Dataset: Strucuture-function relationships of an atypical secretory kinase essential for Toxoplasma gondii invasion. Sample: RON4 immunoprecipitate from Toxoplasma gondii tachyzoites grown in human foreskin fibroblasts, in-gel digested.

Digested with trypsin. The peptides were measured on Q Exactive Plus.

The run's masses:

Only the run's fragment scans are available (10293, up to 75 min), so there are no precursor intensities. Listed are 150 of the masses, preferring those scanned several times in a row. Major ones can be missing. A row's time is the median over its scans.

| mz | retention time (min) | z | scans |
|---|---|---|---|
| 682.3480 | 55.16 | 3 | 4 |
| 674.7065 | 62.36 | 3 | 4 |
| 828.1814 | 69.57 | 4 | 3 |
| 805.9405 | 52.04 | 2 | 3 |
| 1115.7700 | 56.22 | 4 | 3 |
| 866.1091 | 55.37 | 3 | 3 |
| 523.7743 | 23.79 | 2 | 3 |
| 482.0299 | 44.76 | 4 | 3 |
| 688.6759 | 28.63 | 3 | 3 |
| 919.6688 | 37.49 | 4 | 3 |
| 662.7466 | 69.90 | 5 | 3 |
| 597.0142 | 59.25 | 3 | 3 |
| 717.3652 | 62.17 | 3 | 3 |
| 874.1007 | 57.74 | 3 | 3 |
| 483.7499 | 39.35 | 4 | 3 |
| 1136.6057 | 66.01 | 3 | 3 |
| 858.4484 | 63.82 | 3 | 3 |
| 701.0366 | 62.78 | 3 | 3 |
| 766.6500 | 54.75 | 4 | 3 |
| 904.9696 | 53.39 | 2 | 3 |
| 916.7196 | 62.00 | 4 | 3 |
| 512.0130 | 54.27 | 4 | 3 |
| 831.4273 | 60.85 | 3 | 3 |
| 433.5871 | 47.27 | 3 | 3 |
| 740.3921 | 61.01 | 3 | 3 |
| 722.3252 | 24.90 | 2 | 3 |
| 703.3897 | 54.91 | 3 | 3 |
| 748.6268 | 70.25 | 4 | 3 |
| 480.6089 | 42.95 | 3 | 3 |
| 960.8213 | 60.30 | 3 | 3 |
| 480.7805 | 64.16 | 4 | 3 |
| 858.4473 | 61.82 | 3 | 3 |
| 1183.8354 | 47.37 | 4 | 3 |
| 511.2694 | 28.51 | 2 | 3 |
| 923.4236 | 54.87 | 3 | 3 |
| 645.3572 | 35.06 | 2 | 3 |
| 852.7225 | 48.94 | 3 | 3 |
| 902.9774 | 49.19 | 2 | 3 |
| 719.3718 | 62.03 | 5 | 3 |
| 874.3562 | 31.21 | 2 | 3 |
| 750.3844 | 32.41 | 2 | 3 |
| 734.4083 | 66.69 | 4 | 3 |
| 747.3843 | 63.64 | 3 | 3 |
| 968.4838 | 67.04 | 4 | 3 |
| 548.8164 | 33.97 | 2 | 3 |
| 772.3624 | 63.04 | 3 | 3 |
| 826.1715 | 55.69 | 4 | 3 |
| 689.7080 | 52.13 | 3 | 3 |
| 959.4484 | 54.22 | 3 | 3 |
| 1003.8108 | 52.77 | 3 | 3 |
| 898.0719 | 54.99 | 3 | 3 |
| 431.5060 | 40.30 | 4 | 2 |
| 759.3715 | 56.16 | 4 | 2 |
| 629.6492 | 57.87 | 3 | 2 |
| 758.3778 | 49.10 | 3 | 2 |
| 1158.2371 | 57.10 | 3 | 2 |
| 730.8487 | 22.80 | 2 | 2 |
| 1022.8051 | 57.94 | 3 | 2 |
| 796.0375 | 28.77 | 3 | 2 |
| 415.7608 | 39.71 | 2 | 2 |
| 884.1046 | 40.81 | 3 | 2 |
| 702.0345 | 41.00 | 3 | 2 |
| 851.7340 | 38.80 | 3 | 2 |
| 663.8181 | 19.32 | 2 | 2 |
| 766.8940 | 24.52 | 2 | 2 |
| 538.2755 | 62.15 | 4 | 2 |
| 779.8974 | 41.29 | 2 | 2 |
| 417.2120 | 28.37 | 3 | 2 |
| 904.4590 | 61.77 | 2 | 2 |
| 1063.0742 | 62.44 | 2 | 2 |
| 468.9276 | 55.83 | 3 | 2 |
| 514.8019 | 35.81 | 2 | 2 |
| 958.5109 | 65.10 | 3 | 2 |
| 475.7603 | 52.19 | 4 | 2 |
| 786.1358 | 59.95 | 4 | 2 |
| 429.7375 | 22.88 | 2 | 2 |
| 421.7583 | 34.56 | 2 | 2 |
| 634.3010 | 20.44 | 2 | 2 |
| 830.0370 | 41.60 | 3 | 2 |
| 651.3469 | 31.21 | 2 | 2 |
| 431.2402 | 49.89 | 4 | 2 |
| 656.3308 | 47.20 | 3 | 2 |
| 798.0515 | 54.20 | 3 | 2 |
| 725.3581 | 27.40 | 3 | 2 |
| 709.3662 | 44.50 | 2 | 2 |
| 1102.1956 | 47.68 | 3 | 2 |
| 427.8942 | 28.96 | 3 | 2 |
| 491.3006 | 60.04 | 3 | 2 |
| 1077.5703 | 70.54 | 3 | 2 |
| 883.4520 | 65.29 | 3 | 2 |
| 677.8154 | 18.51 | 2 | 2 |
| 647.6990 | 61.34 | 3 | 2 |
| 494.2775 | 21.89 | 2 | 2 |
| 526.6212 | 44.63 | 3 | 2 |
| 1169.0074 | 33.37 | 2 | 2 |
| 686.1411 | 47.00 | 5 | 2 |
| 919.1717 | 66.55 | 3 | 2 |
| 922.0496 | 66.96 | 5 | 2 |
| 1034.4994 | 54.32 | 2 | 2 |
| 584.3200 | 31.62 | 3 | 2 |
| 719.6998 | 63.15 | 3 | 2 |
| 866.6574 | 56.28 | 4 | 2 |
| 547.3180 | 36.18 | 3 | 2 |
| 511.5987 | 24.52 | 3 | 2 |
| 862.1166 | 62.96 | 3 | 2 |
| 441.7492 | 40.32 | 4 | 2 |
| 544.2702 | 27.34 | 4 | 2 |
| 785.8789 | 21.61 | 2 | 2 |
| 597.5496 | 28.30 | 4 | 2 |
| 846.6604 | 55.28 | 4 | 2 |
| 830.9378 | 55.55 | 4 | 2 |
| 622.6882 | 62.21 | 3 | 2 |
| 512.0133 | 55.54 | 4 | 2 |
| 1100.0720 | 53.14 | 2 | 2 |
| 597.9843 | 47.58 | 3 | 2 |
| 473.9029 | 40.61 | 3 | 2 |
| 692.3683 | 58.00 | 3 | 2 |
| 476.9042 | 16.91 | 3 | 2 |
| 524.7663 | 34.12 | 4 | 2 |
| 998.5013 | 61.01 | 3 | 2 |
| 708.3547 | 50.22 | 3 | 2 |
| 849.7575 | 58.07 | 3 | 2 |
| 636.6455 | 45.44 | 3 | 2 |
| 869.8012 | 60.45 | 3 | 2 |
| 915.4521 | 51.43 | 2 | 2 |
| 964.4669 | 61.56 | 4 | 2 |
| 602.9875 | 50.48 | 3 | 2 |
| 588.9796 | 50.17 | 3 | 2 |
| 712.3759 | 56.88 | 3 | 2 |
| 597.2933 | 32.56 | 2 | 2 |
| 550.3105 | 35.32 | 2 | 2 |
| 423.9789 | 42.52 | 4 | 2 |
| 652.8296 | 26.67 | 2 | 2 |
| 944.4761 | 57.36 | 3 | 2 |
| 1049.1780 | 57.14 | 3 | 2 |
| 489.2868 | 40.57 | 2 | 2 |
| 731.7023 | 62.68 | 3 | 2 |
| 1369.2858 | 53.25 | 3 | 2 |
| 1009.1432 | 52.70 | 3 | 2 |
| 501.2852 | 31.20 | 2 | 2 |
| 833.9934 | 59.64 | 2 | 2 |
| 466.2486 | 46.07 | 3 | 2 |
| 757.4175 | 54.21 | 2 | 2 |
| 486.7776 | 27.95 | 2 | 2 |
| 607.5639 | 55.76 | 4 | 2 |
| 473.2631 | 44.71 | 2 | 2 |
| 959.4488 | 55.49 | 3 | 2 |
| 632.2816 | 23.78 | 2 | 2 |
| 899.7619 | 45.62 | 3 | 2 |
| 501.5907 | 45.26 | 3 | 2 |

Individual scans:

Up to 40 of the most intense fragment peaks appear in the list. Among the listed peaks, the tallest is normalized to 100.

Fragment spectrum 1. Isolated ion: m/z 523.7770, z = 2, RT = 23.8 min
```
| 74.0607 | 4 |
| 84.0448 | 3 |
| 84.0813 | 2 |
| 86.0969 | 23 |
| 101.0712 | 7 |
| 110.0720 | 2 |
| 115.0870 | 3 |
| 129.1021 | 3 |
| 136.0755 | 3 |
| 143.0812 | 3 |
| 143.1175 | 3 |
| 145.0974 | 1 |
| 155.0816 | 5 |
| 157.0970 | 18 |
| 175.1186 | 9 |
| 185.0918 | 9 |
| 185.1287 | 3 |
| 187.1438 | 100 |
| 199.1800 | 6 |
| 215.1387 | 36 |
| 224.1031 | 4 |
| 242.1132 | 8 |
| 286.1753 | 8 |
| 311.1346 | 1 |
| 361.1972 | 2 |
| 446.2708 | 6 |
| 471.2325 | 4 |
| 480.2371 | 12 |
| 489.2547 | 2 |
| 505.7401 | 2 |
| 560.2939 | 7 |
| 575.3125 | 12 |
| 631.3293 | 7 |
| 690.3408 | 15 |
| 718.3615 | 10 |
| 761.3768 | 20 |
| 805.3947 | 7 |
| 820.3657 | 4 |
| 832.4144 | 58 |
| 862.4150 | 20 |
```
Interpretation: TLAADETVAR
Confidence: 99%
Next best: none
Peaks accounted for:
```
| 74.0607 | 4 | a1
| 84.0448 | 3 | immonium E-18
| 84.0813 | 2 | ?
| 86.0969 | 23 | immonium L/I
| 101.0712 | 7 | ?
| 110.0720 | 2 | ?
| 115.0870 | 3 | internal AA-28
| 129.1021 | 3 | ?
| 136.0755 | 3 | ?
| 143.0812 | 3 | internal AA
| 143.1175 | 3 | ?
| 145.0974 | 1 | ?
| 155.0816 | 5 | ?
| 157.0970 | 18 | ?
| 175.1186 | 9 | y1
| 185.0918 | 9 | ?
| 185.1287 | 3 | internal LA
| 187.1438 | 100 | a2
| 199.1800 | 6 | ?
| 215.1387 | 36 | b2
| 224.1031 | 4 | ?
| 242.1132 | 8 | ?
| 286.1753 | 8 | b3
| 311.1346 | 1 | ?
| 361.1972 | 2 | ?
| 446.2708 | 6 | y4
| 471.2325 | 4 | ?
| 480.2371 | 12 | ?
| 489.2547 | 2 | ?
| 505.7401 | 2 | ?
| 560.2939 | 7 | ?
| 575.3125 | 12 | y5
| 631.3293 | 7 | ?
| 690.3408 | 15 | y6
| 718.3615 | 10 | ?
| 761.3768 | 20 | y7
| 805.3947 | 7 | ?
| 820.3657 | 4 | ?
| 832.4144 | 58 | y8
| 862.4150 | 20 | ?
```
Apparently also in the isolation window: SPGSSAAQWR, 2+, precursor 523.76. Ions: b2 (185.0918) | b3 (242.1132) | y2 (361.1972) | y3 (489.2547) | y4 (560.2939) | y5 (631.3293) | y6 (718.3615) | y7 (805.3947) | y8 (862.4150)

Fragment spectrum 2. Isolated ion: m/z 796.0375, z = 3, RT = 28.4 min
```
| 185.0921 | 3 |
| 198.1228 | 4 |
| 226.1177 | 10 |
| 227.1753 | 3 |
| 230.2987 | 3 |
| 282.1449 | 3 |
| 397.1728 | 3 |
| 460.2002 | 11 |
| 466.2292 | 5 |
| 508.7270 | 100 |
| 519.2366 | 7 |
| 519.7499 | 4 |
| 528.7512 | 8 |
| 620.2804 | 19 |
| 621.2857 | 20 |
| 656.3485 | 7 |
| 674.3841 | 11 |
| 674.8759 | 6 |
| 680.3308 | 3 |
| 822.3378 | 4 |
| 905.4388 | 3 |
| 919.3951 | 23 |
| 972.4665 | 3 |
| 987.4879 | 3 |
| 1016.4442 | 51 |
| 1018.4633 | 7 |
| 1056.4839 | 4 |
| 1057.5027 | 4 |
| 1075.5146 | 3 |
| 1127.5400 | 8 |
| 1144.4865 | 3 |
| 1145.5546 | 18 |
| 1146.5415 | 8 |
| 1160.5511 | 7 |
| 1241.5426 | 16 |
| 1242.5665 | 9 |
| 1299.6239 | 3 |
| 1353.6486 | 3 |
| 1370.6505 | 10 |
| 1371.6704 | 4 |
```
Interpretation: SPPPSPPPTESAPGAPPSDTPSC[+57.0215]R
Confidence: 99%
Next best: none
Peaks accounted for:
```
| 185.0921 | 3 | b2
| 198.1228 | 4 | ?
| 226.1177 | 10 | internal APG
| 227.1753 | 3 | ?
| 230.2987 | 3 | ?
| 282.1449 | 3 | b3
| 397.1728 | 3 | internal PPSD
| 460.2002 | 11 | y8(2+)
| 466.2292 | 5 | b5
| 508.7270 | 100 | y9(2+)
| 519.2366 | 7 | y4
| 519.7499 | 4 | ?
| 528.7512 | 8 | ?
| 620.2804 | 19 | y5
| 621.2857 | 20 | y12(2+)
| 656.3485 | 7 | ?
| 674.3841 | 11 | ?
| 674.8759 | 6 | ?
| 680.3308 | 3 | ?
| 822.3378 | 4 | y7
| 905.4388 | 3 | ?
| 919.3951 | 23 | y8
| 972.4665 | 3 | ?
| 987.4879 | 3 | b10
| 1016.4442 | 51 | y9
| 1018.4633 | 7 | ?
| 1056.4839 | 4 | b11-18
| 1057.5027 | 4 | ?
| 1075.5146 | 3 | ?
| 1127.5400 | 8 | b12-18
| 1144.4865 | 3 | y11
| 1145.5546 | 18 | b12
| 1146.5415 | 8 | ?
| 1160.5511 | 7 | ?
| 1241.5426 | 16 | y12
| 1242.5665 | 9 | ?
| 1299.6239 | 3 | b14
| 1353.6486 | 3 | ?
| 1370.6505 | 10 | b15
| 1371.6704 | 4 | ?
```

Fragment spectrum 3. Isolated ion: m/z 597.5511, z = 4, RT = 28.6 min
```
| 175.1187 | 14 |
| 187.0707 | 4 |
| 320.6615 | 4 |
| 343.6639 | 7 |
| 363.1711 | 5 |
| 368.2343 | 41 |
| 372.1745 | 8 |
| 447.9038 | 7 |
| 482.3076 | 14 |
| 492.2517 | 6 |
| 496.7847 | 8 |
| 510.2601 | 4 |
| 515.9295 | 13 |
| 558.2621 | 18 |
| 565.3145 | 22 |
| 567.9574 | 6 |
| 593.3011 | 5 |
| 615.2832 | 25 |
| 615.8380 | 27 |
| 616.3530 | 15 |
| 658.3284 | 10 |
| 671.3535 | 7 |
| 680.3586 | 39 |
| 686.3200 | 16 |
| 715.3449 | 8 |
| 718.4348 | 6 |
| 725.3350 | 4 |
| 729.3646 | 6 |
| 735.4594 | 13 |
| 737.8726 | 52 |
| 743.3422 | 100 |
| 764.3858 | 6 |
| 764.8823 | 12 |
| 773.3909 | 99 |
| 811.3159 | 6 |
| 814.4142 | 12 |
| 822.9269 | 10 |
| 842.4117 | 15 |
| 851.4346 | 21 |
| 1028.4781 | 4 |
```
Interpretation: GRGTADGAGVADETHQEPRPPLR
Confidence: 99%
Next best: none
Peaks accounted for:
```
| 175.1187 | 14 | y1
| 187.0707 | 4 | internal AD
| 320.6615 | 4 | ?
| 343.6639 | 7 | b8(2+)
| 363.1711 | 5 | b9-18(2+)
| 368.2343 | 41 | y6(2+)
| 372.1745 | 8 | b9(2+)
| 447.9038 | 7 | ?
| 482.3076 | 14 | y4
| 492.2517 | 6 | y12(3+)
| 496.7847 | 8 | y8(2+)
| 510.2601 | 4 | ?
| 515.9295 | 13 | y13(3+)
| 558.2621 | 18 | b6
| 565.3145 | 22 | y9(2+)
| 567.9574 | 6 | y15(3+)
| 593.3011 | 5 | ?
| 615.2832 | 25 | b7
| 615.8380 | 27 | y10(2+)
| 616.3530 | 15 | ?
| 658.3284 | 10 | a8
| 671.3535 | 7 | y11-18(2+)
| 680.3586 | 39 | y11(2+)
| 686.3200 | 16 | b8
| 715.3449 | 8 | a9
| 718.4348 | 6 | y6-17
| 725.3350 | 4 | b9-18
| 729.3646 | 6 | y12-17(2+)
| 735.4594 | 13 | y6
| 737.8726 | 52 | y12(2+)
| 743.3422 | 100 | b9
| 764.3858 | 6 | y13-18(2+)
| 764.8823 | 12 | y13-17(2+)
| 773.3909 | 99 | y13(2+)
| 811.3159 | 6 | ?
| 814.4142 | 12 | y14-17(2+)
| 822.9269 | 10 | y14(2+)
| 842.4117 | 15 | b10
| 851.4346 | 21 | y15(2+)
| 1028.4781 | 4 | b12
```

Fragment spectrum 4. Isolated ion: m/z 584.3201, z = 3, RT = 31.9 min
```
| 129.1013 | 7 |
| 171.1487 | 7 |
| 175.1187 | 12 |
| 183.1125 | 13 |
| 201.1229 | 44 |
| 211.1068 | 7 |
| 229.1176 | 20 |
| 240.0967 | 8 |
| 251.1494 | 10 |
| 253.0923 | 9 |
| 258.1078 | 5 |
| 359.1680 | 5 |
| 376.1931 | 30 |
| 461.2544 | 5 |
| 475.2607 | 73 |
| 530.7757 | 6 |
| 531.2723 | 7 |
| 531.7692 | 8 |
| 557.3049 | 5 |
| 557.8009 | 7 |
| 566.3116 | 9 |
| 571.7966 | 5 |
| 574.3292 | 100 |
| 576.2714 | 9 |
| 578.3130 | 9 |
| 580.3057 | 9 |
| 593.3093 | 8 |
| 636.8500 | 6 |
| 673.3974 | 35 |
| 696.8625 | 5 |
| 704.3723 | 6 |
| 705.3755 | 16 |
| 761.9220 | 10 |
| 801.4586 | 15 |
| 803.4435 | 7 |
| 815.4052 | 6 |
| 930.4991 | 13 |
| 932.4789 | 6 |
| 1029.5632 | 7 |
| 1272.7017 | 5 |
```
Interpretation: EVLHDKVEQVVVSNR
Confidence: 99%
Next best: none
Peaks accounted for:
```
| 129.1013 | 7 | ?
| 171.1487 | 7 | ?
| 175.1187 | 12 | y1
| 183.1125 | 13 | ?
| 201.1229 | 44 | a2
| 211.1068 | 7 | b2-18
| 229.1176 | 20 | b2
| 240.0967 | 8 | internal EQ-18
| 251.1494 | 10 | internal LH
| 253.0923 | 9 | internal HD
| 258.1078 | 5 | internal EQ
| 359.1680 | 5 | y3-17
| 376.1931 | 30 | y3
| 461.2544 | 5 | b4-18
| 475.2607 | 73 | y4
| 530.7757 | 6 | b9-18(2+)
| 531.2723 | 7 | b9-18(2+) iso1
| 531.7692 | 8 | b9-18(2+) iso2
| 557.3049 | 5 | y5-17
| 557.8009 | 7 | ?
| 566.3116 | 9 | ?
| 571.7966 | 5 | ?
| 574.3292 | 100 | y5
| 576.2714 | 9 | b5-18
| 578.3130 | 9 | parent-18(3+)
| 580.3057 | 9 | b10-18(2+)
| 593.3093 | 8 | ?
| 636.8500 | 6 | y11(2+)
| 673.3974 | 35 | y6
| 696.8625 | 5 | y12-17(2+)
| 704.3723 | 6 | b6-18
| 705.3755 | 16 | y12(2+)
| 761.9220 | 10 | y13(2+)
| 801.4586 | 15 | y7
| 803.4435 | 7 | b7-18
| 815.4052 | 6 | ?
| 930.4991 | 13 | y8
| 932.4789 | 6 | b8-18
| 1029.5632 | 7 | y9
| 1272.7017 | 5 | ?
```

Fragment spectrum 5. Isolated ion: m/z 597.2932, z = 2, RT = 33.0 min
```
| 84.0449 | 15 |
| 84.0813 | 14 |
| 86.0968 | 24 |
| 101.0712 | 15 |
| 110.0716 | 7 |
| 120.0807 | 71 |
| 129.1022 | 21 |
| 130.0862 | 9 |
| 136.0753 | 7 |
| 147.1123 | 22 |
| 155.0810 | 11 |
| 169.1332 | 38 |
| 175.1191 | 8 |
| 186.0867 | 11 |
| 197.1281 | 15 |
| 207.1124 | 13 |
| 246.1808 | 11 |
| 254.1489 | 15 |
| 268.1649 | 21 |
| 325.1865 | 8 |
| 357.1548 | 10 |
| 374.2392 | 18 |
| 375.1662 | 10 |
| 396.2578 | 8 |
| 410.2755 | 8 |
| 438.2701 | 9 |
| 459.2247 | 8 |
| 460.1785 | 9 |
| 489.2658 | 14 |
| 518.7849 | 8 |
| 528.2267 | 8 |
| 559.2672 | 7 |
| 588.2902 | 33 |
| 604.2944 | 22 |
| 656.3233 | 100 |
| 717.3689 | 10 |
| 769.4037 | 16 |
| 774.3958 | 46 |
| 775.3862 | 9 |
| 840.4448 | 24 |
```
Interpretation: QGSFGLDDGAVK
Confidence: 99%
Next best: none
Peaks accounted for:
```
| 84.0449 | 15 | immonium Q-17
| 84.0813 | 14 | immonium K-17
| 86.0968 | 24 | immonium L/I
| 101.0712 | 15 | a1
| 110.0716 | 7 | ?
| 120.0807 | 71 | immonium F
| 129.1022 | 21 | y1-18
| 130.0862 | 9 | y1-17
| 136.0753 | 7 | ?
| 147.1123 | 22 | y1
| 155.0810 | 11 | ?
| 169.1332 | 38 | ?
| 175.1191 | 8 | ?
| 186.0867 | 11 | b2
| 197.1281 | 15 | ?
| 207.1124 | 13 | ?
| 246.1808 | 11 | y2
| 254.1489 | 15 | ?
| 268.1649 | 21 | ?
| 325.1865 | 8 | ?
| 357.1548 | 10 | ?
| 374.2392 | 18 | y4
| 375.1662 | 10 | ?
| 396.2578 | 8 | ?
| 410.2755 | 8 | ?
| 438.2701 | 9 | ?
| 459.2247 | 8 | ?
| 460.1785 | 9 | b5-17
| 489.2658 | 14 | y5
| 518.7849 | 8 | ?
| 528.2267 | 8 | ?
| 559.2672 | 7 | ?
| 588.2902 | 33 | parent-18(2+)
| 604.2944 | 22 | y6
| 656.3233 | 100 | ?
| 717.3689 | 10 | y7
| 769.4037 | 16 | ?
| 774.3958 | 46 | y8
| 775.3862 | 9 | ?
| 840.4448 | 24 | ?
```
Apparently also in the isolation window: VGPVALPPDAEK, 2+, precursor 596.83. Ions: b3 (254.1489) | y5 (559.2672) | y6 (656.3233) | y7 (769.4037) | y8 (840.4448)

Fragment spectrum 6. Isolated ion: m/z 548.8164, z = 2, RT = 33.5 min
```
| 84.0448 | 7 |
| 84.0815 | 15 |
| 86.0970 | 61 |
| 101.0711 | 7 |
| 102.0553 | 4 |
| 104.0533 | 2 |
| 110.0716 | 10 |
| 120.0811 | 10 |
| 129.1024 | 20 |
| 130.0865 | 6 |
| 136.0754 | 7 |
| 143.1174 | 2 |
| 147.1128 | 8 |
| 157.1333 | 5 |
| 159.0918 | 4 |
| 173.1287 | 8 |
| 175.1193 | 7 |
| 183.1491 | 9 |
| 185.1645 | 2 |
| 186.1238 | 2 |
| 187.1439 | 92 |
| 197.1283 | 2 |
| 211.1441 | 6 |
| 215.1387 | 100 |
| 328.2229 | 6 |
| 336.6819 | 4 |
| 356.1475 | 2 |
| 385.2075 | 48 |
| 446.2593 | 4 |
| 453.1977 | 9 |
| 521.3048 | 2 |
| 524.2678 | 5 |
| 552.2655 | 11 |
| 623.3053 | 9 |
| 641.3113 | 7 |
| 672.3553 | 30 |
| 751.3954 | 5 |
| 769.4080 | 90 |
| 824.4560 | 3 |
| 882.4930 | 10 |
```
Interpretation: TLLPPEEVAK
Confidence: 99%
Next best: none
Peaks accounted for:
```
| 84.0448 | 7 | immonium E-18
| 84.0815 | 15 | immonium K-17
| 86.0970 | 61 | immonium L/I
| 101.0711 | 7 | ?
| 102.0553 | 4 | immonium E
| 104.0533 | 2 | ?
| 110.0716 | 10 | ?
| 120.0811 | 10 | ?
| 129.1024 | 20 | y1-18
| 130.0865 | 6 | y1-17
| 136.0754 | 7 | ?
| 143.1174 | 2 | ?
| 147.1128 | 8 | y1
| 157.1333 | 5 | ?
| 159.0918 | 4 | ?
| 173.1287 | 8 | ?
| 175.1193 | 7 | ?
| 183.1491 | 9 | internal LP-28
| 185.1645 | 2 | ?
| 186.1238 | 2 | ?
| 187.1439 | 92 | a2
| 197.1283 | 2 | b2-18
| 211.1441 | 6 | internal LP
| 215.1387 | 100 | b2
| 328.2229 | 6 | b3
| 336.6819 | 4 | y6(2+)
| 356.1475 | 2 | internal PEE
| 385.2075 | 48 | y7(2+)
| 446.2593 | 4 | y4
| 453.1977 | 9 | internal PPEE
| 521.3048 | 2 | ?
| 524.2678 | 5 | ?
| 552.2655 | 11 | internal PPEEV
| 623.3053 | 9 | internal PPEEVA
| 641.3113 | 7 | ?
| 672.3553 | 30 | y6
| 751.3954 | 5 | y7-18
| 769.4080 | 90 | y7
| 824.4560 | 3 | ?
| 882.4930 | 10 | y8
```

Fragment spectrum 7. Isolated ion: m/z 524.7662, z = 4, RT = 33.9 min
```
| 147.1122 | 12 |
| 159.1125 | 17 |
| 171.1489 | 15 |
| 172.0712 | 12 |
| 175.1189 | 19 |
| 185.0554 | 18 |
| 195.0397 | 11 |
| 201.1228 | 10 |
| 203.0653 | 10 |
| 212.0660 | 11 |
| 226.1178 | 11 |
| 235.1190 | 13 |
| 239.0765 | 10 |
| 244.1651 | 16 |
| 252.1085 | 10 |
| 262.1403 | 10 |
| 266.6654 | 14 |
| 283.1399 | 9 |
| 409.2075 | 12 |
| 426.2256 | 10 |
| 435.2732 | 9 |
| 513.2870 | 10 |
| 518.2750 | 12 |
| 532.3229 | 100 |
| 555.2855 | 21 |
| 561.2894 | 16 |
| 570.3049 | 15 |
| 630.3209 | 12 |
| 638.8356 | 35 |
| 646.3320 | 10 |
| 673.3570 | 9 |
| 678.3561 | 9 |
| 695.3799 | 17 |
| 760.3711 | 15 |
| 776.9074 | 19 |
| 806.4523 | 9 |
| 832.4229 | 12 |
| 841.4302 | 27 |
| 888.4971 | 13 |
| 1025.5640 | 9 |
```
Interpretation: NGGSVEYLHNHNNKPFIR
Confidence: 99%
Next best: none
Peaks accounted for:
```
| 147.1122 | 12 | ?
| 159.1125 | 17 | ?
| 171.1489 | 15 | ?
| 172.0712 | 12 | b2
| 175.1189 | 19 | y1
| 185.0554 | 18 | ?
| 195.0397 | 11 | ?
| 201.1228 | 10 | ?
| 203.0653 | 10 | ?
| 212.0660 | 11 | b3-17
| 226.1178 | 11 | ?
| 235.1190 | 13 | ?
| 239.0765 | 10 | ?
| 244.1651 | 16 | ?
| 252.1085 | 10 | internal HN
| 262.1403 | 10 | ?
| 266.6654 | 14 | y4(2+)
| 283.1399 | 9 | ?
| 409.2075 | 12 | ?
| 426.2256 | 10 | y10(3+)
| 435.2732 | 9 | y3
| 513.2870 | 10 | y8(2+)
| 518.2750 | 12 | y12(3+)
| 532.3229 | 100 | y4
| 555.2855 | 21 | ?
| 561.2894 | 16 | y13(3+)
| 570.3049 | 15 | y9(2+)
| 630.3209 | 12 | y10-17(2+)
| 638.8356 | 35 | y10(2+)
| 646.3320 | 10 | ?
| 673.3570 | 9 | ?
| 678.3561 | 9 | ?
| 695.3799 | 17 | y11(2+)
| 760.3711 | 15 | ?
| 776.9074 | 19 | y12(2+)
| 806.4523 | 9 | ?
| 832.4229 | 12 | y13-18(2+)
| 841.4302 | 27 | y13(2+)
| 888.4971 | 13 | y7
| 1025.5640 | 9 | y8
```

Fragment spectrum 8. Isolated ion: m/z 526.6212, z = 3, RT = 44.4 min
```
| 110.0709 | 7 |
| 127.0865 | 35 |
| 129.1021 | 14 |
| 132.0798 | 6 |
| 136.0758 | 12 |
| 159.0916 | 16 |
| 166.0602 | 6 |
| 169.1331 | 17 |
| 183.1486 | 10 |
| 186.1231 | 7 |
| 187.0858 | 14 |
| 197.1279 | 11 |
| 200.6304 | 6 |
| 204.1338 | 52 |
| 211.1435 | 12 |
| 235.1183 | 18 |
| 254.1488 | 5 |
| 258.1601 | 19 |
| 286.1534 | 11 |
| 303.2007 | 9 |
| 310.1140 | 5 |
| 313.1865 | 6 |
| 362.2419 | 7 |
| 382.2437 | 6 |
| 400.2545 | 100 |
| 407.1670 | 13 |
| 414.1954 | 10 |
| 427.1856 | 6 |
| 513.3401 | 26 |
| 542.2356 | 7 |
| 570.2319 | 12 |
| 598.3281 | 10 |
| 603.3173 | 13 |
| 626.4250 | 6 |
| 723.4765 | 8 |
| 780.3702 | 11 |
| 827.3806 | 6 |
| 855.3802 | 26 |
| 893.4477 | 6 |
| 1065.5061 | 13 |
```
Interpretation: VWPHGDYPLIPVGK
Confidence: 99%
Next best: none
Peaks accounted for:
```
| 110.0709 | 7 | immonium H
| 127.0865 | 35 | ?
| 129.1021 | 14 | y1-18
| 132.0798 | 6 | ?
| 136.0758 | 12 | immonium Y
| 159.0916 | 16 | immonium W
| 166.0602 | 6 | ?
| 169.1331 | 17 | internal PV-28
| 183.1486 | 10 | internal PL-28
| 186.1231 | 7 | y2-18
| 187.0858 | 14 | ?
| 197.1279 | 11 | internal PV
| 200.6304 | 6 | y4(2+)
| 204.1338 | 52 | y2
| 211.1435 | 12 | internal PL
| 235.1183 | 18 | internal PH
| 254.1488 | 5 | internal PVG
| 258.1601 | 19 | a2
| 286.1534 | 11 | b2
| 303.2007 | 9 | y3
| 310.1140 | 5 | internal HGD
| 313.1865 | 6 | ?
| 362.2419 | 7 | y7(2+)
| 382.2437 | 6 | y4-18
| 400.2545 | 100 | y4
| 407.1670 | 13 | internal PHGD
| 414.1954 | 10 | ?
| 427.1856 | 6 | ?
| 513.3401 | 26 | y5
| 542.2356 | 7 | ?
| 570.2319 | 12 | internal PHGDY
| 598.3281 | 10 | y11(2+)
| 603.3173 | 13 | ?
| 626.4250 | 6 | y6
| 723.4765 | 8 | y7
| 780.3702 | 11 | ?
| 827.3806 | 6 | a7
| 855.3802 | 26 | b7
| 893.4477 | 6 | ?
| 1065.5061 | 13 | b9
```

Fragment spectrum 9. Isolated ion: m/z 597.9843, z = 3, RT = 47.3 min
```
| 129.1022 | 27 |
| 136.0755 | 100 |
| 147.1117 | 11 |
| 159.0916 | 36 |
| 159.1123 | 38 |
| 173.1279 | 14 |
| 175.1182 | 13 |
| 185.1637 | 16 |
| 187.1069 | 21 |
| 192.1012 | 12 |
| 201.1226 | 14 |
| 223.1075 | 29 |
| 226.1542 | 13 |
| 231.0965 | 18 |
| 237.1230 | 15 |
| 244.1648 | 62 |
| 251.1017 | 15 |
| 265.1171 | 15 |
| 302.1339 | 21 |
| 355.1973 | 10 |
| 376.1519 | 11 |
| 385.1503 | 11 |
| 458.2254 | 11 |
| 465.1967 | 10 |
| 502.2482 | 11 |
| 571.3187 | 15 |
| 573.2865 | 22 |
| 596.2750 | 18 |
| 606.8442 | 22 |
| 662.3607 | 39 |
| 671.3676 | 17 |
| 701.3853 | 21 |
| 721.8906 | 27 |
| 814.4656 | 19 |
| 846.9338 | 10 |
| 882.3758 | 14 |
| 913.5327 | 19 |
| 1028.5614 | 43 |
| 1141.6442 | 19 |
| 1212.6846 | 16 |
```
Interpretation: VSYTEAIDVLKAEEPK
Confidence: 99%
Next best: none
Peaks accounted for:
```
| 129.1022 | 27 | y1-18
| 136.0755 | 100 | immonium Y
| 147.1117 | 11 | y1
| 159.0916 | 36 | ?
| 159.1123 | 38 | a2
| 173.1279 | 14 | ?
| 175.1182 | 13 | ?
| 185.1637 | 16 | ?
| 187.1069 | 21 | b2
| 192.1012 | 12 | ?
| 201.1226 | 14 | ?
| 223.1075 | 29 | internal SY-28
| 226.1542 | 13 | y2-18
| 231.0965 | 18 | internal TE
| 237.1230 | 15 | internal YT-28
| 244.1648 | 62 | y2
| 251.1017 | 15 | internal SY
| 265.1171 | 15 | internal YT
| 302.1339 | 21 | internal TEA
| 355.1973 | 10 | y3-18
| 376.1519 | 11 | ?
| 385.1503 | 11 | ?
| 458.2254 | 11 | internal KAEE
| 465.1967 | 10 | internal YTEA
| 502.2482 | 11 | y4
| 571.3187 | 15 | y10(2+)
| 573.2865 | 22 | y5
| 596.2750 | 18 | ?
| 606.8442 | 22 | y11(2+)
| 662.3607 | 39 | y12-18(2+)
| 671.3676 | 17 | y12(2+)
| 701.3853 | 21 | y6
| 721.8906 | 27 | y13(2+)
| 814.4656 | 19 | y7
| 846.9338 | 10 | y15(2+)
| 882.3758 | 14 | ?
| 913.5327 | 19 | y8
| 1028.5614 | 43 | y9
| 1141.6442 | 19 | y10
| 1212.6846 | 16 | y11
```

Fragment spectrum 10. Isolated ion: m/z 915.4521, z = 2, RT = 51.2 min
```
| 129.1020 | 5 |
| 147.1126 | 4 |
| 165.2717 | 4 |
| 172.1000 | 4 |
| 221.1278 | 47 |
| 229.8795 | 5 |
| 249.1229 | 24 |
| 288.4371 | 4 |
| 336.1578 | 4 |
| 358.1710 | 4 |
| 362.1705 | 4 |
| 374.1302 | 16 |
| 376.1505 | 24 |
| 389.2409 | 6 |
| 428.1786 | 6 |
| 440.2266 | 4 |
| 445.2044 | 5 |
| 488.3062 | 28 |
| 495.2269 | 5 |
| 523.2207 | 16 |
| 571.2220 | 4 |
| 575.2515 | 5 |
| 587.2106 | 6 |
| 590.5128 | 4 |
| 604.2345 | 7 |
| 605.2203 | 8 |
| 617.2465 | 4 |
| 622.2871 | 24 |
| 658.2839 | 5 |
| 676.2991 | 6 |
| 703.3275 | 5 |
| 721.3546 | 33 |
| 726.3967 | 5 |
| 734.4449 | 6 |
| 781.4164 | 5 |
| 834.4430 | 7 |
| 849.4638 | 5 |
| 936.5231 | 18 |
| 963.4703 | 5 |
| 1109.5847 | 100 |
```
Interpretation: TFSDNGVPYDFVVLEK
Confidence: 99%
Next best: none
Peaks accounted for:
```
| 129.1020 | 5 | y1-18
| 147.1126 | 4 | y1
| 165.2717 | 4 | ?
| 172.1000 | 4 | ?
| 221.1278 | 47 | a2
| 229.8795 | 5 | ?
| 249.1229 | 24 | b2
| 288.4371 | 4 | ?
| 336.1578 | 4 | b3
| 358.1710 | 4 | ?
| 362.1705 | 4 | internal DFV
| 374.1302 | 16 | internal SDNG
| 376.1505 | 24 | internal PYD
| 389.2409 | 6 | y3
| 428.1786 | 6 | ?
| 440.2266 | 4 | ?
| 445.2044 | 5 | ?
| 488.3062 | 28 | y4
| 495.2269 | 5 | ?
| 523.2207 | 16 | internal PYDF
| 571.2220 | 4 | ?
| 575.2515 | 5 | ?
| 587.2106 | 6 | ?
| 590.5128 | 4 | ?
| 604.2345 | 7 | b6-18
| 605.2203 | 8 | b6-17
| 617.2465 | 4 | ?
| 622.2871 | 24 | internal PYDFV
| 658.2839 | 5 | ?
| 676.2991 | 6 | ?
| 703.3275 | 5 | ?
| 721.3546 | 33 | internal PYDFVV
| 726.3967 | 5 | ?
| 734.4449 | 6 | y6
| 781.4164 | 5 | ?
| 834.4430 | 7 | ?
| 849.4638 | 5 | y7
| 936.5231 | 18 | ?
| 963.4703 | 5 | ?
| 1109.5847 | 100 | y9
```

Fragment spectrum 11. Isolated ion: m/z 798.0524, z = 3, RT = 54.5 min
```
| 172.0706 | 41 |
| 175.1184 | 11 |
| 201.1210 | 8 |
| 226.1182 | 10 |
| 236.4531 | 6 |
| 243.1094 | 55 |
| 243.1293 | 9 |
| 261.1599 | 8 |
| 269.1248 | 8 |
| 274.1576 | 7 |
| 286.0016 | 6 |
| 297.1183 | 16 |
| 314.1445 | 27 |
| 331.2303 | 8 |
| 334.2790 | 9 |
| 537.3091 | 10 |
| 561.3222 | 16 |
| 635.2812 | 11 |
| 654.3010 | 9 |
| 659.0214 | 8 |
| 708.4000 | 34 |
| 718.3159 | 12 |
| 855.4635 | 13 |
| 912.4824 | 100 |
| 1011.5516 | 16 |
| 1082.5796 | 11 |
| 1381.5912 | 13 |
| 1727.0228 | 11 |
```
Interpretation: GNAAFQEGKYEDAVGFFTEAIK
Confidence: 99%
Next best: none
Peaks accounted for:
```
| 172.0706 | 41 | b2
| 175.1184 | 11 | ?
| 201.1210 | 8 | ?
| 226.1182 | 10 | ?
| 236.4531 | 6 | ?
| 243.1094 | 55 | b3
| 243.1293 | 9 | ?
| 261.1599 | 8 | ?
| 269.1248 | 8 | ?
| 274.1576 | 7 | ?
| 286.0016 | 6 | ?
| 297.1183 | 16 | b4-17
| 314.1445 | 27 | b4
| 331.2303 | 8 | y3
| 334.2790 | 9 | ?
| 537.3091 | 10 | ?
| 561.3222 | 16 | y5
| 635.2812 | 11 | ?
| 654.3010 | 9 | ?
| 659.0214 | 8 | ?
| 708.4000 | 34 | y6
| 718.3159 | 12 | b7
| 855.4635 | 13 | y7
| 912.4824 | 100 | y8
| 1011.5516 | 16 | y9
| 1082.5796 | 11 | y10
| 1381.5912 | 13 | b13
| 1727.0228 | 11 | ?
```

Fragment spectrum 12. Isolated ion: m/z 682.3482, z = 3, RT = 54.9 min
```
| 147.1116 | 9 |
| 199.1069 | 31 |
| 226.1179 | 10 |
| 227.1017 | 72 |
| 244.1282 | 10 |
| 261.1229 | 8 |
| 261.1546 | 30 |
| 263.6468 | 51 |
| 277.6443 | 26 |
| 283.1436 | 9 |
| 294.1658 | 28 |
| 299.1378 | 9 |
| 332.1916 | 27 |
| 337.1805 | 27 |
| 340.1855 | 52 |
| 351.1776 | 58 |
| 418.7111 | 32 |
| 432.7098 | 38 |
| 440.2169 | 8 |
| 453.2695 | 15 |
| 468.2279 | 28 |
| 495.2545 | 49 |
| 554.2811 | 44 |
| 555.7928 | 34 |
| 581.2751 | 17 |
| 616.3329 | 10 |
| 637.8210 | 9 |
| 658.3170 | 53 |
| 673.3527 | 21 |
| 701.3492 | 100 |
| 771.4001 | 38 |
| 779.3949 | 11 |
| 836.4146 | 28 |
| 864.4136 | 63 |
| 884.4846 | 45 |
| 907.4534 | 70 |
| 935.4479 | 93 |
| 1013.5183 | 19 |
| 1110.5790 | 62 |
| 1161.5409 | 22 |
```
Interpretation: RHPYFYAPELLYYANK
Confidence: 99%
Next best: none
Peaks accounted for:
```
| 147.1116 | 9 | y1
| 199.1069 | 31 | internal PE-28
| 226.1179 | 10 | ?
| 227.1017 | 72 | internal PE
| 244.1282 | 10 | y2-17
| 261.1229 | 8 | internal PY
| 261.1546 | 30 | y2
| 263.6468 | 51 | ?
| 277.6443 | 26 | b4(2+)
| 283.1436 | 9 | ?
| 294.1658 | 28 | b2
| 299.1378 | 9 | ?
| 332.1916 | 27 | y3
| 337.1805 | 27 | ?
| 340.1855 | 52 | internal PEL
| 351.1776 | 58 | b5(2+)
| 418.7111 | 32 | ?
| 432.7098 | 38 | b6(2+)
| 440.2169 | 8 | internal LYY
| 453.2695 | 15 | internal PELL
| 468.2279 | 28 | b7(2+)
| 495.2545 | 49 | y4
| 554.2811 | 44 | b4
| 555.7928 | 34 | y9(2+)
| 581.2751 | 17 | b9(2+)
| 616.3329 | 10 | internal PELLY
| 637.8210 | 9 | b10(2+)
| 658.3170 | 53 | y5
| 673.3527 | 21 | a5
| 701.3492 | 100 | b5
| 771.4001 | 38 | y6
| 779.3949 | 11 | internal PELLYY
| 836.4146 | 28 | a6
| 864.4136 | 63 | b6
| 884.4846 | 45 | y7
| 907.4534 | 70 | a7
| 935.4479 | 93 | b7
| 1013.5183 | 19 | y8
| 1110.5790 | 62 | y9
| 1161.5409 | 22 | b9
```

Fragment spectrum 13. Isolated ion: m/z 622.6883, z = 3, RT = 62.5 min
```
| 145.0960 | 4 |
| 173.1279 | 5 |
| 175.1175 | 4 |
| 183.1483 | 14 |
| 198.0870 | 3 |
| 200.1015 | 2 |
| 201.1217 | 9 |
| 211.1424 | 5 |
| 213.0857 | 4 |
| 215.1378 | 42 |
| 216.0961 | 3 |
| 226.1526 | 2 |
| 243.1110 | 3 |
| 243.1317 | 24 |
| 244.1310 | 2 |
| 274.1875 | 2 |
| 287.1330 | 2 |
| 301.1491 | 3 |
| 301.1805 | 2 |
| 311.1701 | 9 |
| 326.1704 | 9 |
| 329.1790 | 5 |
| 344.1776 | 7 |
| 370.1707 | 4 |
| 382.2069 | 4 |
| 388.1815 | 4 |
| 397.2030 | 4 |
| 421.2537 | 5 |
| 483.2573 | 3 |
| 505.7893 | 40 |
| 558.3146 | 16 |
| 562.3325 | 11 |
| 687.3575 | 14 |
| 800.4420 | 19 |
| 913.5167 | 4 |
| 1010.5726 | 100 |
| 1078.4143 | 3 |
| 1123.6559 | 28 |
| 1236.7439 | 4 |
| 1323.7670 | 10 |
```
Interpretation: IETAQSILPILEHFVR
Confidence: 99%
Next best: none
Peaks accounted for:
```
| 145.0960 | 4 | ?
| 173.1279 | 5 | internal SI-28
| 175.1175 | 4 | y1
| 183.1483 | 14 | internal LP-28
| 198.0870 | 3 | internal QS-18
| 200.1015 | 2 | internal AQ
| 201.1217 | 9 | internal SI
| 211.1424 | 5 | internal LP
| 213.0857 | 4 | ?
| 215.1378 | 42 | a2
| 216.0961 | 3 | internal QS
| 226.1526 | 2 | ?
| 243.1110 | 3 | ?
| 243.1317 | 24 | b2
| 244.1310 | 2 | ?
| 274.1875 | 2 | y2
| 287.1330 | 2 | internal AQS
| 301.1491 | 3 | internal TAQ
| 301.1805 | 2 | ?
| 311.1701 | 9 | internal QSI-18
| 326.1704 | 9 | b3-18
| 329.1790 | 5 | internal QSI
| 344.1776 | 7 | b3
| 370.1707 | 4 | ?
| 382.2069 | 4 | ?
| 388.1815 | 4 | internal TAQS
| 397.2030 | 4 | b4-18
| 421.2537 | 5 | y3
| 483.2573 | 3 | ?
| 505.7893 | 40 | y8(2+)
| 558.3146 | 16 | y4
| 562.3325 | 11 | y9(2+)
| 687.3575 | 14 | y5
| 800.4420 | 19 | y6
| 913.5167 | 4 | y7
| 1010.5726 | 100 | y8
| 1078.4143 | 3 | ?
| 1123.6559 | 28 | y9
| 1236.7439 | 4 | y10
| 1323.7670 | 10 | y11
```

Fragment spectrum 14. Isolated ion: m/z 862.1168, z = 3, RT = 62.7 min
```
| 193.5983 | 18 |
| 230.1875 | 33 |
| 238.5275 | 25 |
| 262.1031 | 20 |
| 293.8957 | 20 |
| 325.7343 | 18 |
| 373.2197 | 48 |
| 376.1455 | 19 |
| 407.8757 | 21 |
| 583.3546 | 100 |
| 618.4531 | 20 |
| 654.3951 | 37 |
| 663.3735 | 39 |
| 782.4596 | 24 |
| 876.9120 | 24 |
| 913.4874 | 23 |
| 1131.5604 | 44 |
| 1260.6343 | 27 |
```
Interpretation: EAGKPVVVATQMLESMMQAPLPTR
Confidence: 90%
Next best: none
Peaks accounted for:
```
| 193.5983 | 18 | ?
| 230.1875 | 33 | ?
| 238.5275 | 25 | ?
| 262.1031 | 20 | ?
| 293.8957 | 20 | ?
| 325.7343 | 18 | ?
| 373.2197 | 48 | y3
| 376.1455 | 19 | ?
| 407.8757 | 21 | ?
| 583.3546 | 100 | y5
| 618.4531 | 20 | ?
| 654.3951 | 37 | y6
| 663.3735 | 39 | b7-18
| 782.4596 | 24 | y7
| 876.9120 | 24 | ?
| 913.4874 | 23 | y8
| 1131.5604 | 44 | y10
| 1260.6343 | 27 | ?
```

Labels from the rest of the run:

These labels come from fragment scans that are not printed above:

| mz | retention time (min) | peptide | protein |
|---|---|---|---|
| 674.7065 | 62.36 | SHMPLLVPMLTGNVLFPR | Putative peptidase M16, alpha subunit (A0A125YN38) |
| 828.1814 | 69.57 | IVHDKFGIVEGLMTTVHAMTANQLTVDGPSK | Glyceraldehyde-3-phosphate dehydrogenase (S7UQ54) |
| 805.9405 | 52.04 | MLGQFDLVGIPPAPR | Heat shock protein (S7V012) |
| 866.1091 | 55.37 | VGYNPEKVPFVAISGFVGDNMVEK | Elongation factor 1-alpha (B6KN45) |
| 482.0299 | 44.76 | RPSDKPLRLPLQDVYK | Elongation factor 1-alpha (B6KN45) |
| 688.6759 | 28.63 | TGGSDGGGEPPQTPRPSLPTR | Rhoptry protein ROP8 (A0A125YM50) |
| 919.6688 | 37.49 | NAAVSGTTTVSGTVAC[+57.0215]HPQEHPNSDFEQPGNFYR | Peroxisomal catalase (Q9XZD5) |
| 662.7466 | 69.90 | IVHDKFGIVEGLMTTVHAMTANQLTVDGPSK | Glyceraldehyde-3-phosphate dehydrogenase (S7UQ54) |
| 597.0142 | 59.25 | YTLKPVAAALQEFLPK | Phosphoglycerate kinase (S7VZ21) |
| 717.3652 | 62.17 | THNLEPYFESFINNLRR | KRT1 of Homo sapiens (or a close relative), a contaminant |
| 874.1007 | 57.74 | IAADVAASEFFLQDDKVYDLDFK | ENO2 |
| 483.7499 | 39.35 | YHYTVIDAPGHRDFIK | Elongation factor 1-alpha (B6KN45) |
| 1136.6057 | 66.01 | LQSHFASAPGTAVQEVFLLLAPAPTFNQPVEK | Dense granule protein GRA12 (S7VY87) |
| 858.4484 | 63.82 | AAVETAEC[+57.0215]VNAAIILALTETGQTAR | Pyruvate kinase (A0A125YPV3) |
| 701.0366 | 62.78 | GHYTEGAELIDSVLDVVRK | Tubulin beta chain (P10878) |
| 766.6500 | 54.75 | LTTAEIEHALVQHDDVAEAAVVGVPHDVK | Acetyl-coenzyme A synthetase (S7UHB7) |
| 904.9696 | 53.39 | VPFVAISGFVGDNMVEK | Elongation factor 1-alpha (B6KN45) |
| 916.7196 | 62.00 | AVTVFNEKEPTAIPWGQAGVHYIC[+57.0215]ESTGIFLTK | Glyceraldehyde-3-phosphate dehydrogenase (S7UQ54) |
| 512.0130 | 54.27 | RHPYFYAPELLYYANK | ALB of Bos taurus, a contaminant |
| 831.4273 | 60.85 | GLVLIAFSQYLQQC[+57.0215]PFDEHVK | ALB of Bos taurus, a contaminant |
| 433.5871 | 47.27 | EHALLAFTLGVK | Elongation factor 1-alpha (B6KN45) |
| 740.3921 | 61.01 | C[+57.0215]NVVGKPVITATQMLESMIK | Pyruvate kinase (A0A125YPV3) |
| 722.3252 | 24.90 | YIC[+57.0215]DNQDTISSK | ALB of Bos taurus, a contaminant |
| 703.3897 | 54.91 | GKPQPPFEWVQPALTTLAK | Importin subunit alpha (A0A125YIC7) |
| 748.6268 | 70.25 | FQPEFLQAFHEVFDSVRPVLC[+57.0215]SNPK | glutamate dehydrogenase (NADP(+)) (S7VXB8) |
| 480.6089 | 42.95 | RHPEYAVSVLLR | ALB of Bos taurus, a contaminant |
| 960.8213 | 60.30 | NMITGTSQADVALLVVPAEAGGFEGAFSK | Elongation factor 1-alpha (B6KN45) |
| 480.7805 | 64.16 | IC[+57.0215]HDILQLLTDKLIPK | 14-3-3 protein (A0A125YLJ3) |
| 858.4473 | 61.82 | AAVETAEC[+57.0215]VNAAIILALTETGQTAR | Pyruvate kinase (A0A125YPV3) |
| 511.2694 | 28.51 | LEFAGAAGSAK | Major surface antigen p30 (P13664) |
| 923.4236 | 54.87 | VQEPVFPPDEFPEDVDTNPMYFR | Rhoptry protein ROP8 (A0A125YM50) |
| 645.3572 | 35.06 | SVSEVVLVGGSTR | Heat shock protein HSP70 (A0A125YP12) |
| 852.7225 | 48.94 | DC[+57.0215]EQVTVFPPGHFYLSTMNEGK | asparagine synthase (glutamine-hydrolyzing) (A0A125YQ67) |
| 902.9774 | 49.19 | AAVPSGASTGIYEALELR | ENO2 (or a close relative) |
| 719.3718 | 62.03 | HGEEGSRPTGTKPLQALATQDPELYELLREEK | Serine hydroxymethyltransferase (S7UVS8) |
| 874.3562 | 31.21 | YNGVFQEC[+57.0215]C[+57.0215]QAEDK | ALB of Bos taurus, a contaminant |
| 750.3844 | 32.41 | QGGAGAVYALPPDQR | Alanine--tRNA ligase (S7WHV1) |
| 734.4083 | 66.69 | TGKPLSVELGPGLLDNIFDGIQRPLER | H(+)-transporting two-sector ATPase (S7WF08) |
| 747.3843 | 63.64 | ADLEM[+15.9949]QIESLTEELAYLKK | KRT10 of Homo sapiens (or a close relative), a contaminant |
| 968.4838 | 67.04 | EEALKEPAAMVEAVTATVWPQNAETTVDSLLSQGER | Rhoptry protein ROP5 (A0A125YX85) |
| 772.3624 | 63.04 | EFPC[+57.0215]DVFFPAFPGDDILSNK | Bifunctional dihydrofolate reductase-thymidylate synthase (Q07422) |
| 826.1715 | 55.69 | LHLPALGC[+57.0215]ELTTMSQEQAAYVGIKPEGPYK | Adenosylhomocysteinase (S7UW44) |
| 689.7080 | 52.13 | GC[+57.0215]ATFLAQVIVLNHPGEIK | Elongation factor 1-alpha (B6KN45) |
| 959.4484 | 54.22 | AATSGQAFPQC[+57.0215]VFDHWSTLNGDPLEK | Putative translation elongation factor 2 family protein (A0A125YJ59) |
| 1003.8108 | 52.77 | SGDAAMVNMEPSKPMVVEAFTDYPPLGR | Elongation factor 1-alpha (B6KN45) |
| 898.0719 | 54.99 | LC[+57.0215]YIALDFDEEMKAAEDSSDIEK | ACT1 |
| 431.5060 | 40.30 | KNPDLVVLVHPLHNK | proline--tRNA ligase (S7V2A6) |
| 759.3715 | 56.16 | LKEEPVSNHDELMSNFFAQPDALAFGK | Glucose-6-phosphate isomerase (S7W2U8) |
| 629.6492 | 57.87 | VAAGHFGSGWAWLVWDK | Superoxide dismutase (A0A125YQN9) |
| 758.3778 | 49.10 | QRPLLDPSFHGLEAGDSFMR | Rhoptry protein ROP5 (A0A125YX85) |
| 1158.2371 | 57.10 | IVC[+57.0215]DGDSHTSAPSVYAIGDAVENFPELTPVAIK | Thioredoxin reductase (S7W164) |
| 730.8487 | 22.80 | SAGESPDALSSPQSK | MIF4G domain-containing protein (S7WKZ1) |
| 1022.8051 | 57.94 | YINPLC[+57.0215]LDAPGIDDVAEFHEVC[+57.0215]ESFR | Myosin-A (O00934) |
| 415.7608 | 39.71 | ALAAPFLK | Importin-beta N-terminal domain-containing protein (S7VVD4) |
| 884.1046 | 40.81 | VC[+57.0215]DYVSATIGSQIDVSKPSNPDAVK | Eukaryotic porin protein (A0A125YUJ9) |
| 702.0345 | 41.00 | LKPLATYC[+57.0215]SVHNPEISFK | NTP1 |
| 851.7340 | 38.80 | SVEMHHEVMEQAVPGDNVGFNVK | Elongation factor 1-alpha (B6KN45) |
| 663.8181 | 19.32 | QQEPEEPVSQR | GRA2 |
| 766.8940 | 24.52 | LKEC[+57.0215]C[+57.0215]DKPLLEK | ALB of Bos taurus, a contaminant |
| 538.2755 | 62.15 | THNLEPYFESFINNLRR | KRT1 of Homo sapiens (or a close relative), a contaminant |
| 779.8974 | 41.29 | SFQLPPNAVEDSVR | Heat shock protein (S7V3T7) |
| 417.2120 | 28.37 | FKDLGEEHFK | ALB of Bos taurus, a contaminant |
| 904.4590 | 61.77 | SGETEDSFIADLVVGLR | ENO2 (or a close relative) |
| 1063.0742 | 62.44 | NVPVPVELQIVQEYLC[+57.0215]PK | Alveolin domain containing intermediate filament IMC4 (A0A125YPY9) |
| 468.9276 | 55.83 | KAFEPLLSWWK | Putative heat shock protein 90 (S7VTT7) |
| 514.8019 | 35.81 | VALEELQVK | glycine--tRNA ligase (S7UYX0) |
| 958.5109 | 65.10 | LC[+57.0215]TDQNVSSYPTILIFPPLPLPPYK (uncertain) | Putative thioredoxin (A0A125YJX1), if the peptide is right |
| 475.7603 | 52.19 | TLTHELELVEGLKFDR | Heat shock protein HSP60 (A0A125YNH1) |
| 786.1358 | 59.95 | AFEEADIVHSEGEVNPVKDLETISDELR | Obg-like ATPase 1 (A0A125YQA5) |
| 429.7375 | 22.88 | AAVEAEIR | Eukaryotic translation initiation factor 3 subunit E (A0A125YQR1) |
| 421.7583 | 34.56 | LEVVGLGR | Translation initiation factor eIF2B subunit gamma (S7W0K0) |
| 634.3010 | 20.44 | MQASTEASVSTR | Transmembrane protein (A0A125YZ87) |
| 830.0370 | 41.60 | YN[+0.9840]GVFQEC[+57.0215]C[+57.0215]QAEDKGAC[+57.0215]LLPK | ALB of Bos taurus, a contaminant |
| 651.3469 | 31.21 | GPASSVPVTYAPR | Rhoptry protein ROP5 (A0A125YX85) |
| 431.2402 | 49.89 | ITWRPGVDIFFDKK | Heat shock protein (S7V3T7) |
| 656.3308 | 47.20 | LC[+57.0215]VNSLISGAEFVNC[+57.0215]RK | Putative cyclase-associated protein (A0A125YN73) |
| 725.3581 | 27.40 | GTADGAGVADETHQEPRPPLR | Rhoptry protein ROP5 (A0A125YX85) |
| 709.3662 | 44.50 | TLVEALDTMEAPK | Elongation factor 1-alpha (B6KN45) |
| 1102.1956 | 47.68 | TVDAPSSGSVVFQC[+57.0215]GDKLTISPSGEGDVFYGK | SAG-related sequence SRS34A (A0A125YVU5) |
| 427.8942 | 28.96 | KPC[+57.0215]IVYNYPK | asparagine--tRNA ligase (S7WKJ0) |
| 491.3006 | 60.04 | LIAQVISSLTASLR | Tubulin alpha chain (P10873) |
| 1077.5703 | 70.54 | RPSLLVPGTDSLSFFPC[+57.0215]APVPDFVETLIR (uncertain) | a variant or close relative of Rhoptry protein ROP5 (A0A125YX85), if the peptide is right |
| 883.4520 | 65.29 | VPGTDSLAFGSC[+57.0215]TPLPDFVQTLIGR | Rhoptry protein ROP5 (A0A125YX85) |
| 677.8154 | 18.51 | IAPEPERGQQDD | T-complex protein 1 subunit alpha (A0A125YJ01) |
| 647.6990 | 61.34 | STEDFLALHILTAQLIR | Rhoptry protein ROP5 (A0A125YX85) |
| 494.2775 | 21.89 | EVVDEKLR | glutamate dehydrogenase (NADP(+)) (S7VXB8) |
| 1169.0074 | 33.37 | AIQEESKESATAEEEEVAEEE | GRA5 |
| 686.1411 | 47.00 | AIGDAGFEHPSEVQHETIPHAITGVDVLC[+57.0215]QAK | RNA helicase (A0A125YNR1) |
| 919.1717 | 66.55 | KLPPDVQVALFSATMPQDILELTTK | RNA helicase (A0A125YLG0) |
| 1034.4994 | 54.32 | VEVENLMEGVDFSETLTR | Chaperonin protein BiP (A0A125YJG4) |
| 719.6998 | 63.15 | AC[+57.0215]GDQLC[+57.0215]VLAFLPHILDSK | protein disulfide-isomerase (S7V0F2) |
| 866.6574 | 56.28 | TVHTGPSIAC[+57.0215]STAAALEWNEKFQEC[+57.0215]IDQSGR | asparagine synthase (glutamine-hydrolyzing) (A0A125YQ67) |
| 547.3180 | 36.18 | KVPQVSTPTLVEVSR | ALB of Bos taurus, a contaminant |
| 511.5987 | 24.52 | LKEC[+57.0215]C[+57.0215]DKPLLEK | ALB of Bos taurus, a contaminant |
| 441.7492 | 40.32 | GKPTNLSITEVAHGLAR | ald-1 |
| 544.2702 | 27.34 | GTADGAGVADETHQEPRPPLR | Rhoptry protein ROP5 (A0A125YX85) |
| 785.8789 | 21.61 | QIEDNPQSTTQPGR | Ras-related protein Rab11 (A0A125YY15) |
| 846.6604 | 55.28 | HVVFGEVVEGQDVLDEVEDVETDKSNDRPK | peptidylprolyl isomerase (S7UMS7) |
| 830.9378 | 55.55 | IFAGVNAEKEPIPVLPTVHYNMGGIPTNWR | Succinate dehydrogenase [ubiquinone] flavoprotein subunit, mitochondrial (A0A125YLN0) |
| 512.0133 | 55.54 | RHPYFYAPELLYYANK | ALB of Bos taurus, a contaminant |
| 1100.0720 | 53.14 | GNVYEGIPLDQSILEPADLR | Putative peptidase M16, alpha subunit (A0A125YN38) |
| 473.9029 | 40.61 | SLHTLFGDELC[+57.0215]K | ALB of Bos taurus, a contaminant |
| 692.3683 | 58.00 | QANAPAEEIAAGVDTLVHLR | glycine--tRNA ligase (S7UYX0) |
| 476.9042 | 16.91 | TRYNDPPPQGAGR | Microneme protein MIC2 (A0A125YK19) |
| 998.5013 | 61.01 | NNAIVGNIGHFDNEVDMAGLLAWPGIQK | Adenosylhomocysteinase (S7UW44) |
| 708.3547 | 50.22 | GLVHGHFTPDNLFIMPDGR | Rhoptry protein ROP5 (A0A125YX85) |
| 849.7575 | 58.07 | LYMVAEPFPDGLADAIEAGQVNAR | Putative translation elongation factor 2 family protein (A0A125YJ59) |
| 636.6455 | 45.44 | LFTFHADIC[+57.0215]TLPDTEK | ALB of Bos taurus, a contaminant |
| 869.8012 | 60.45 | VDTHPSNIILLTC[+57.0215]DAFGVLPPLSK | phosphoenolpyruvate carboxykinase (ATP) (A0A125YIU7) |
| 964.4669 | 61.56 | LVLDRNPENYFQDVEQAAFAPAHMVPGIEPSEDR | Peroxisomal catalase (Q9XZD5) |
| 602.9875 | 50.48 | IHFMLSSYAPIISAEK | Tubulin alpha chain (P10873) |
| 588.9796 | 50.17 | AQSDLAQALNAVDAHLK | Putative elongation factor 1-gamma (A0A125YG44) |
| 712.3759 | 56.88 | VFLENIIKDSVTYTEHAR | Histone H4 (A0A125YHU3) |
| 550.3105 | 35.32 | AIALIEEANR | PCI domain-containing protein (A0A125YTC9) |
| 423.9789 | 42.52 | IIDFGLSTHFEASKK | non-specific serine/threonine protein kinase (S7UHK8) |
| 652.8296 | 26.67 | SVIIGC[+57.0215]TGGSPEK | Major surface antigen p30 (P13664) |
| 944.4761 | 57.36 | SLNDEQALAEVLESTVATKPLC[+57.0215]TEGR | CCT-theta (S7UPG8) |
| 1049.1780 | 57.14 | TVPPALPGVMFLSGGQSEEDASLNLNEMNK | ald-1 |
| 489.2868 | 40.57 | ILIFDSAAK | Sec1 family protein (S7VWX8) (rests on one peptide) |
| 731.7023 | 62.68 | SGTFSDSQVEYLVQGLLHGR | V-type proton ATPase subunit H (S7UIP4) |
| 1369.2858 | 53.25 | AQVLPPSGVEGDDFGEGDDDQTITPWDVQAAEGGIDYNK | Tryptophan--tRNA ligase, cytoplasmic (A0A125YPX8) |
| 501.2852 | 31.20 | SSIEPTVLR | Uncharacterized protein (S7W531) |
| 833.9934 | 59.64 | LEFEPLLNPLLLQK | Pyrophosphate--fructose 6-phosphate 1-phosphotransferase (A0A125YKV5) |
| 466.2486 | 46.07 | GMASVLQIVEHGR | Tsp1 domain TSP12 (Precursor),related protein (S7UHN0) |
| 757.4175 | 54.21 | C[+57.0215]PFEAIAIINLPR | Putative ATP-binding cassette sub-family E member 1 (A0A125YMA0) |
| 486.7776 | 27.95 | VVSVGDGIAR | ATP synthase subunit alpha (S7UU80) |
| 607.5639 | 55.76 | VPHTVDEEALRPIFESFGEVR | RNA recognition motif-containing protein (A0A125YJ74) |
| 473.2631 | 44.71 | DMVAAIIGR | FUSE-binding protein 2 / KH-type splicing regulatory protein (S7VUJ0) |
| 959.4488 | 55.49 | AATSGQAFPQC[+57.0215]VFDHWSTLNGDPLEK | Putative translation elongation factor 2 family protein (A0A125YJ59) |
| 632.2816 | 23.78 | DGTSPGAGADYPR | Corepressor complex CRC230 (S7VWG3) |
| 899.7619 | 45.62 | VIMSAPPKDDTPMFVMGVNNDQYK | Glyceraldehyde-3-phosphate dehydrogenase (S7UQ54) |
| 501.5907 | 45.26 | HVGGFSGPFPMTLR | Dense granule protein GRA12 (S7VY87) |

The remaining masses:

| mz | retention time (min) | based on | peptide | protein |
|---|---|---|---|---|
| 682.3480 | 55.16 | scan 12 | RHPYFYAPELLYYANK | ALB of Bos taurus, a contaminant |
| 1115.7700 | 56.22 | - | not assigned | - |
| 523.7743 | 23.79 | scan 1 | TLAADETVAR | DnaK family protein (S7V1R0) |
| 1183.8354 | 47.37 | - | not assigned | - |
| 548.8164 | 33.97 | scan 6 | TLLPPEEVAK | asparagine synthase (glutamine-hydrolyzing) (A0A125YQ67) |
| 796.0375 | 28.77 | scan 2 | SPPPSPPPTESAPGAPPSDTPSC[+57.0215]R | subtilisin (S7UVC6) |
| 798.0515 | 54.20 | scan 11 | GNAAFQEGKYEDAVGFFTEAIK | Hsp70-Hsp90 organising protein (S7VVZ4) |
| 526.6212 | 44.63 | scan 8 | VWPHGDYPLIPVGK | Peroxisomal catalase (Q9XZD5) |
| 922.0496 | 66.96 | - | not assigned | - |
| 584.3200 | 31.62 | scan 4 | EVLHDKVEQVVVSNR | Heat shock protein HSP90 (A0A125YVB6) |
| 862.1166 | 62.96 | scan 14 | EAGKPVVVATQMLESMMQAPLPTR | pyruvate kinase (S7UMH6) |
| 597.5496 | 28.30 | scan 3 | GRGTADGAGVADETHQEPRPPLR | Rhoptry protein ROP5 (A0A125YX85) |
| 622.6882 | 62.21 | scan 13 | IETAQSILPILEHFVR | Putative chaperonin cpn60 (S7W6R0) |
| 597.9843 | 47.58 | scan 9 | VSYTEAIDVLKAEEPK | asparagine--tRNA ligase (S7WKJ0) |
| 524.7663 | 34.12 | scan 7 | NGGSVEYLHNHNNKPFIR | Serine-threonine phosophatase 2C (PP2C) (A0A125YZ63) |
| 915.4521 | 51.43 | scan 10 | TFSDNGVPYDFVVLEK | Bifunctional dihydrofolate reductase-thymidylate synthase (Q07422) |
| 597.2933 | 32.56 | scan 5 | QGSFGLDDGAVK | fructose-bisphosphatase (S7UUI3) |
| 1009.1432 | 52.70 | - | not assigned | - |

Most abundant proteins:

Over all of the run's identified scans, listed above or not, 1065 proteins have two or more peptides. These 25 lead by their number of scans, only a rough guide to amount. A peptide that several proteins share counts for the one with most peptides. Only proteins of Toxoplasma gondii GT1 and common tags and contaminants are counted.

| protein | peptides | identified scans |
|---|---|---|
| Albumin (ALB, P02769, Bos taurus), a common contaminant | 47 | 137 |
| Elongation factor 1-alpha (TGRH88_019820, B6KN45) | 23 | 103 |
| Putative heat shock protein 90 (TGGT1_244560, S7VTT7) | 47 | 63 |
| Rhoptry protein ROP5 (TGGT1_308090, A0A125YX85) | 34 | 63 |
| Heat shock protein HSP70 (TGGT1_273760, A0A125YP12) | 35 | 61 |
| Pyrophosphate--fructose 6-phosphate 1-phosphotransferase (TGGT1_226960, A0A125YKV5) | 44 | 60 |
| Heat shock protein HSP90 (TGGT1_288380, A0A125YVB6) | 44 | 58 |
| Myosin-A (O00934) | 41 | 58 |
| Chaperonin protein BiP (TGGT1_311720, A0A125YJG4) | 32 | 53 |
| Putative translation elongation factor 2 family protein (TGGT1_205470, A0A125YJ59) | 32 | 51 |
| Alanine--tRNA ligase (TGGT1_219540, S7WHV1) | 36 | 49 |
| Keratin, type II cytoskeletal 1 (KRT1, P04264, Homo sapiens), a common contaminant | 31 | 48 |
| Pyruvate kinase (TGGT1_256760, A0A125YPV3) | 29 | 48 |
| Nucleoside-triphosphatase 1 (NTP3, Q27893) | 30 | 45 |
| Glyceraldehyde-3-phosphate dehydrogenase (TGGT1_289690, S7UQ54) | 18 | 44 |
| Glutamate/leucine/phenylalanine/valine dehydrogenase family protein (TGGT1_249390, S7W941) | 40 | 43 |
| Tubulin beta chain (P10878) | 27 | 43 |
| Cell division protein CDC48CY (TGGT1_273090, A0A125YX44) | 30 | 40 |
| Heat shock protein (TGGT1_251780, S7V012) | 26 | 40 |
| Peroxisomal catalase (Q9XZD5) | 25 | 40 |
| asparagine--tRNA ligase (TGGT1_270510, S7WKJ0) | 25 | 40 |
| Enolase 2 (ENO2, Q9BPL7) | 23 | 40 |
| Clathrin heavy chain (TGGT1_290950, A0A125YSB0) | 36 | 39 |
| Protein disulfide-isomerase (TGGT1_211680, A0A125YQI9) | 29 | 39 |
| Leucyl aminopeptidase LAP (TGGT1_290670, S7UP88) | 28 | 39 |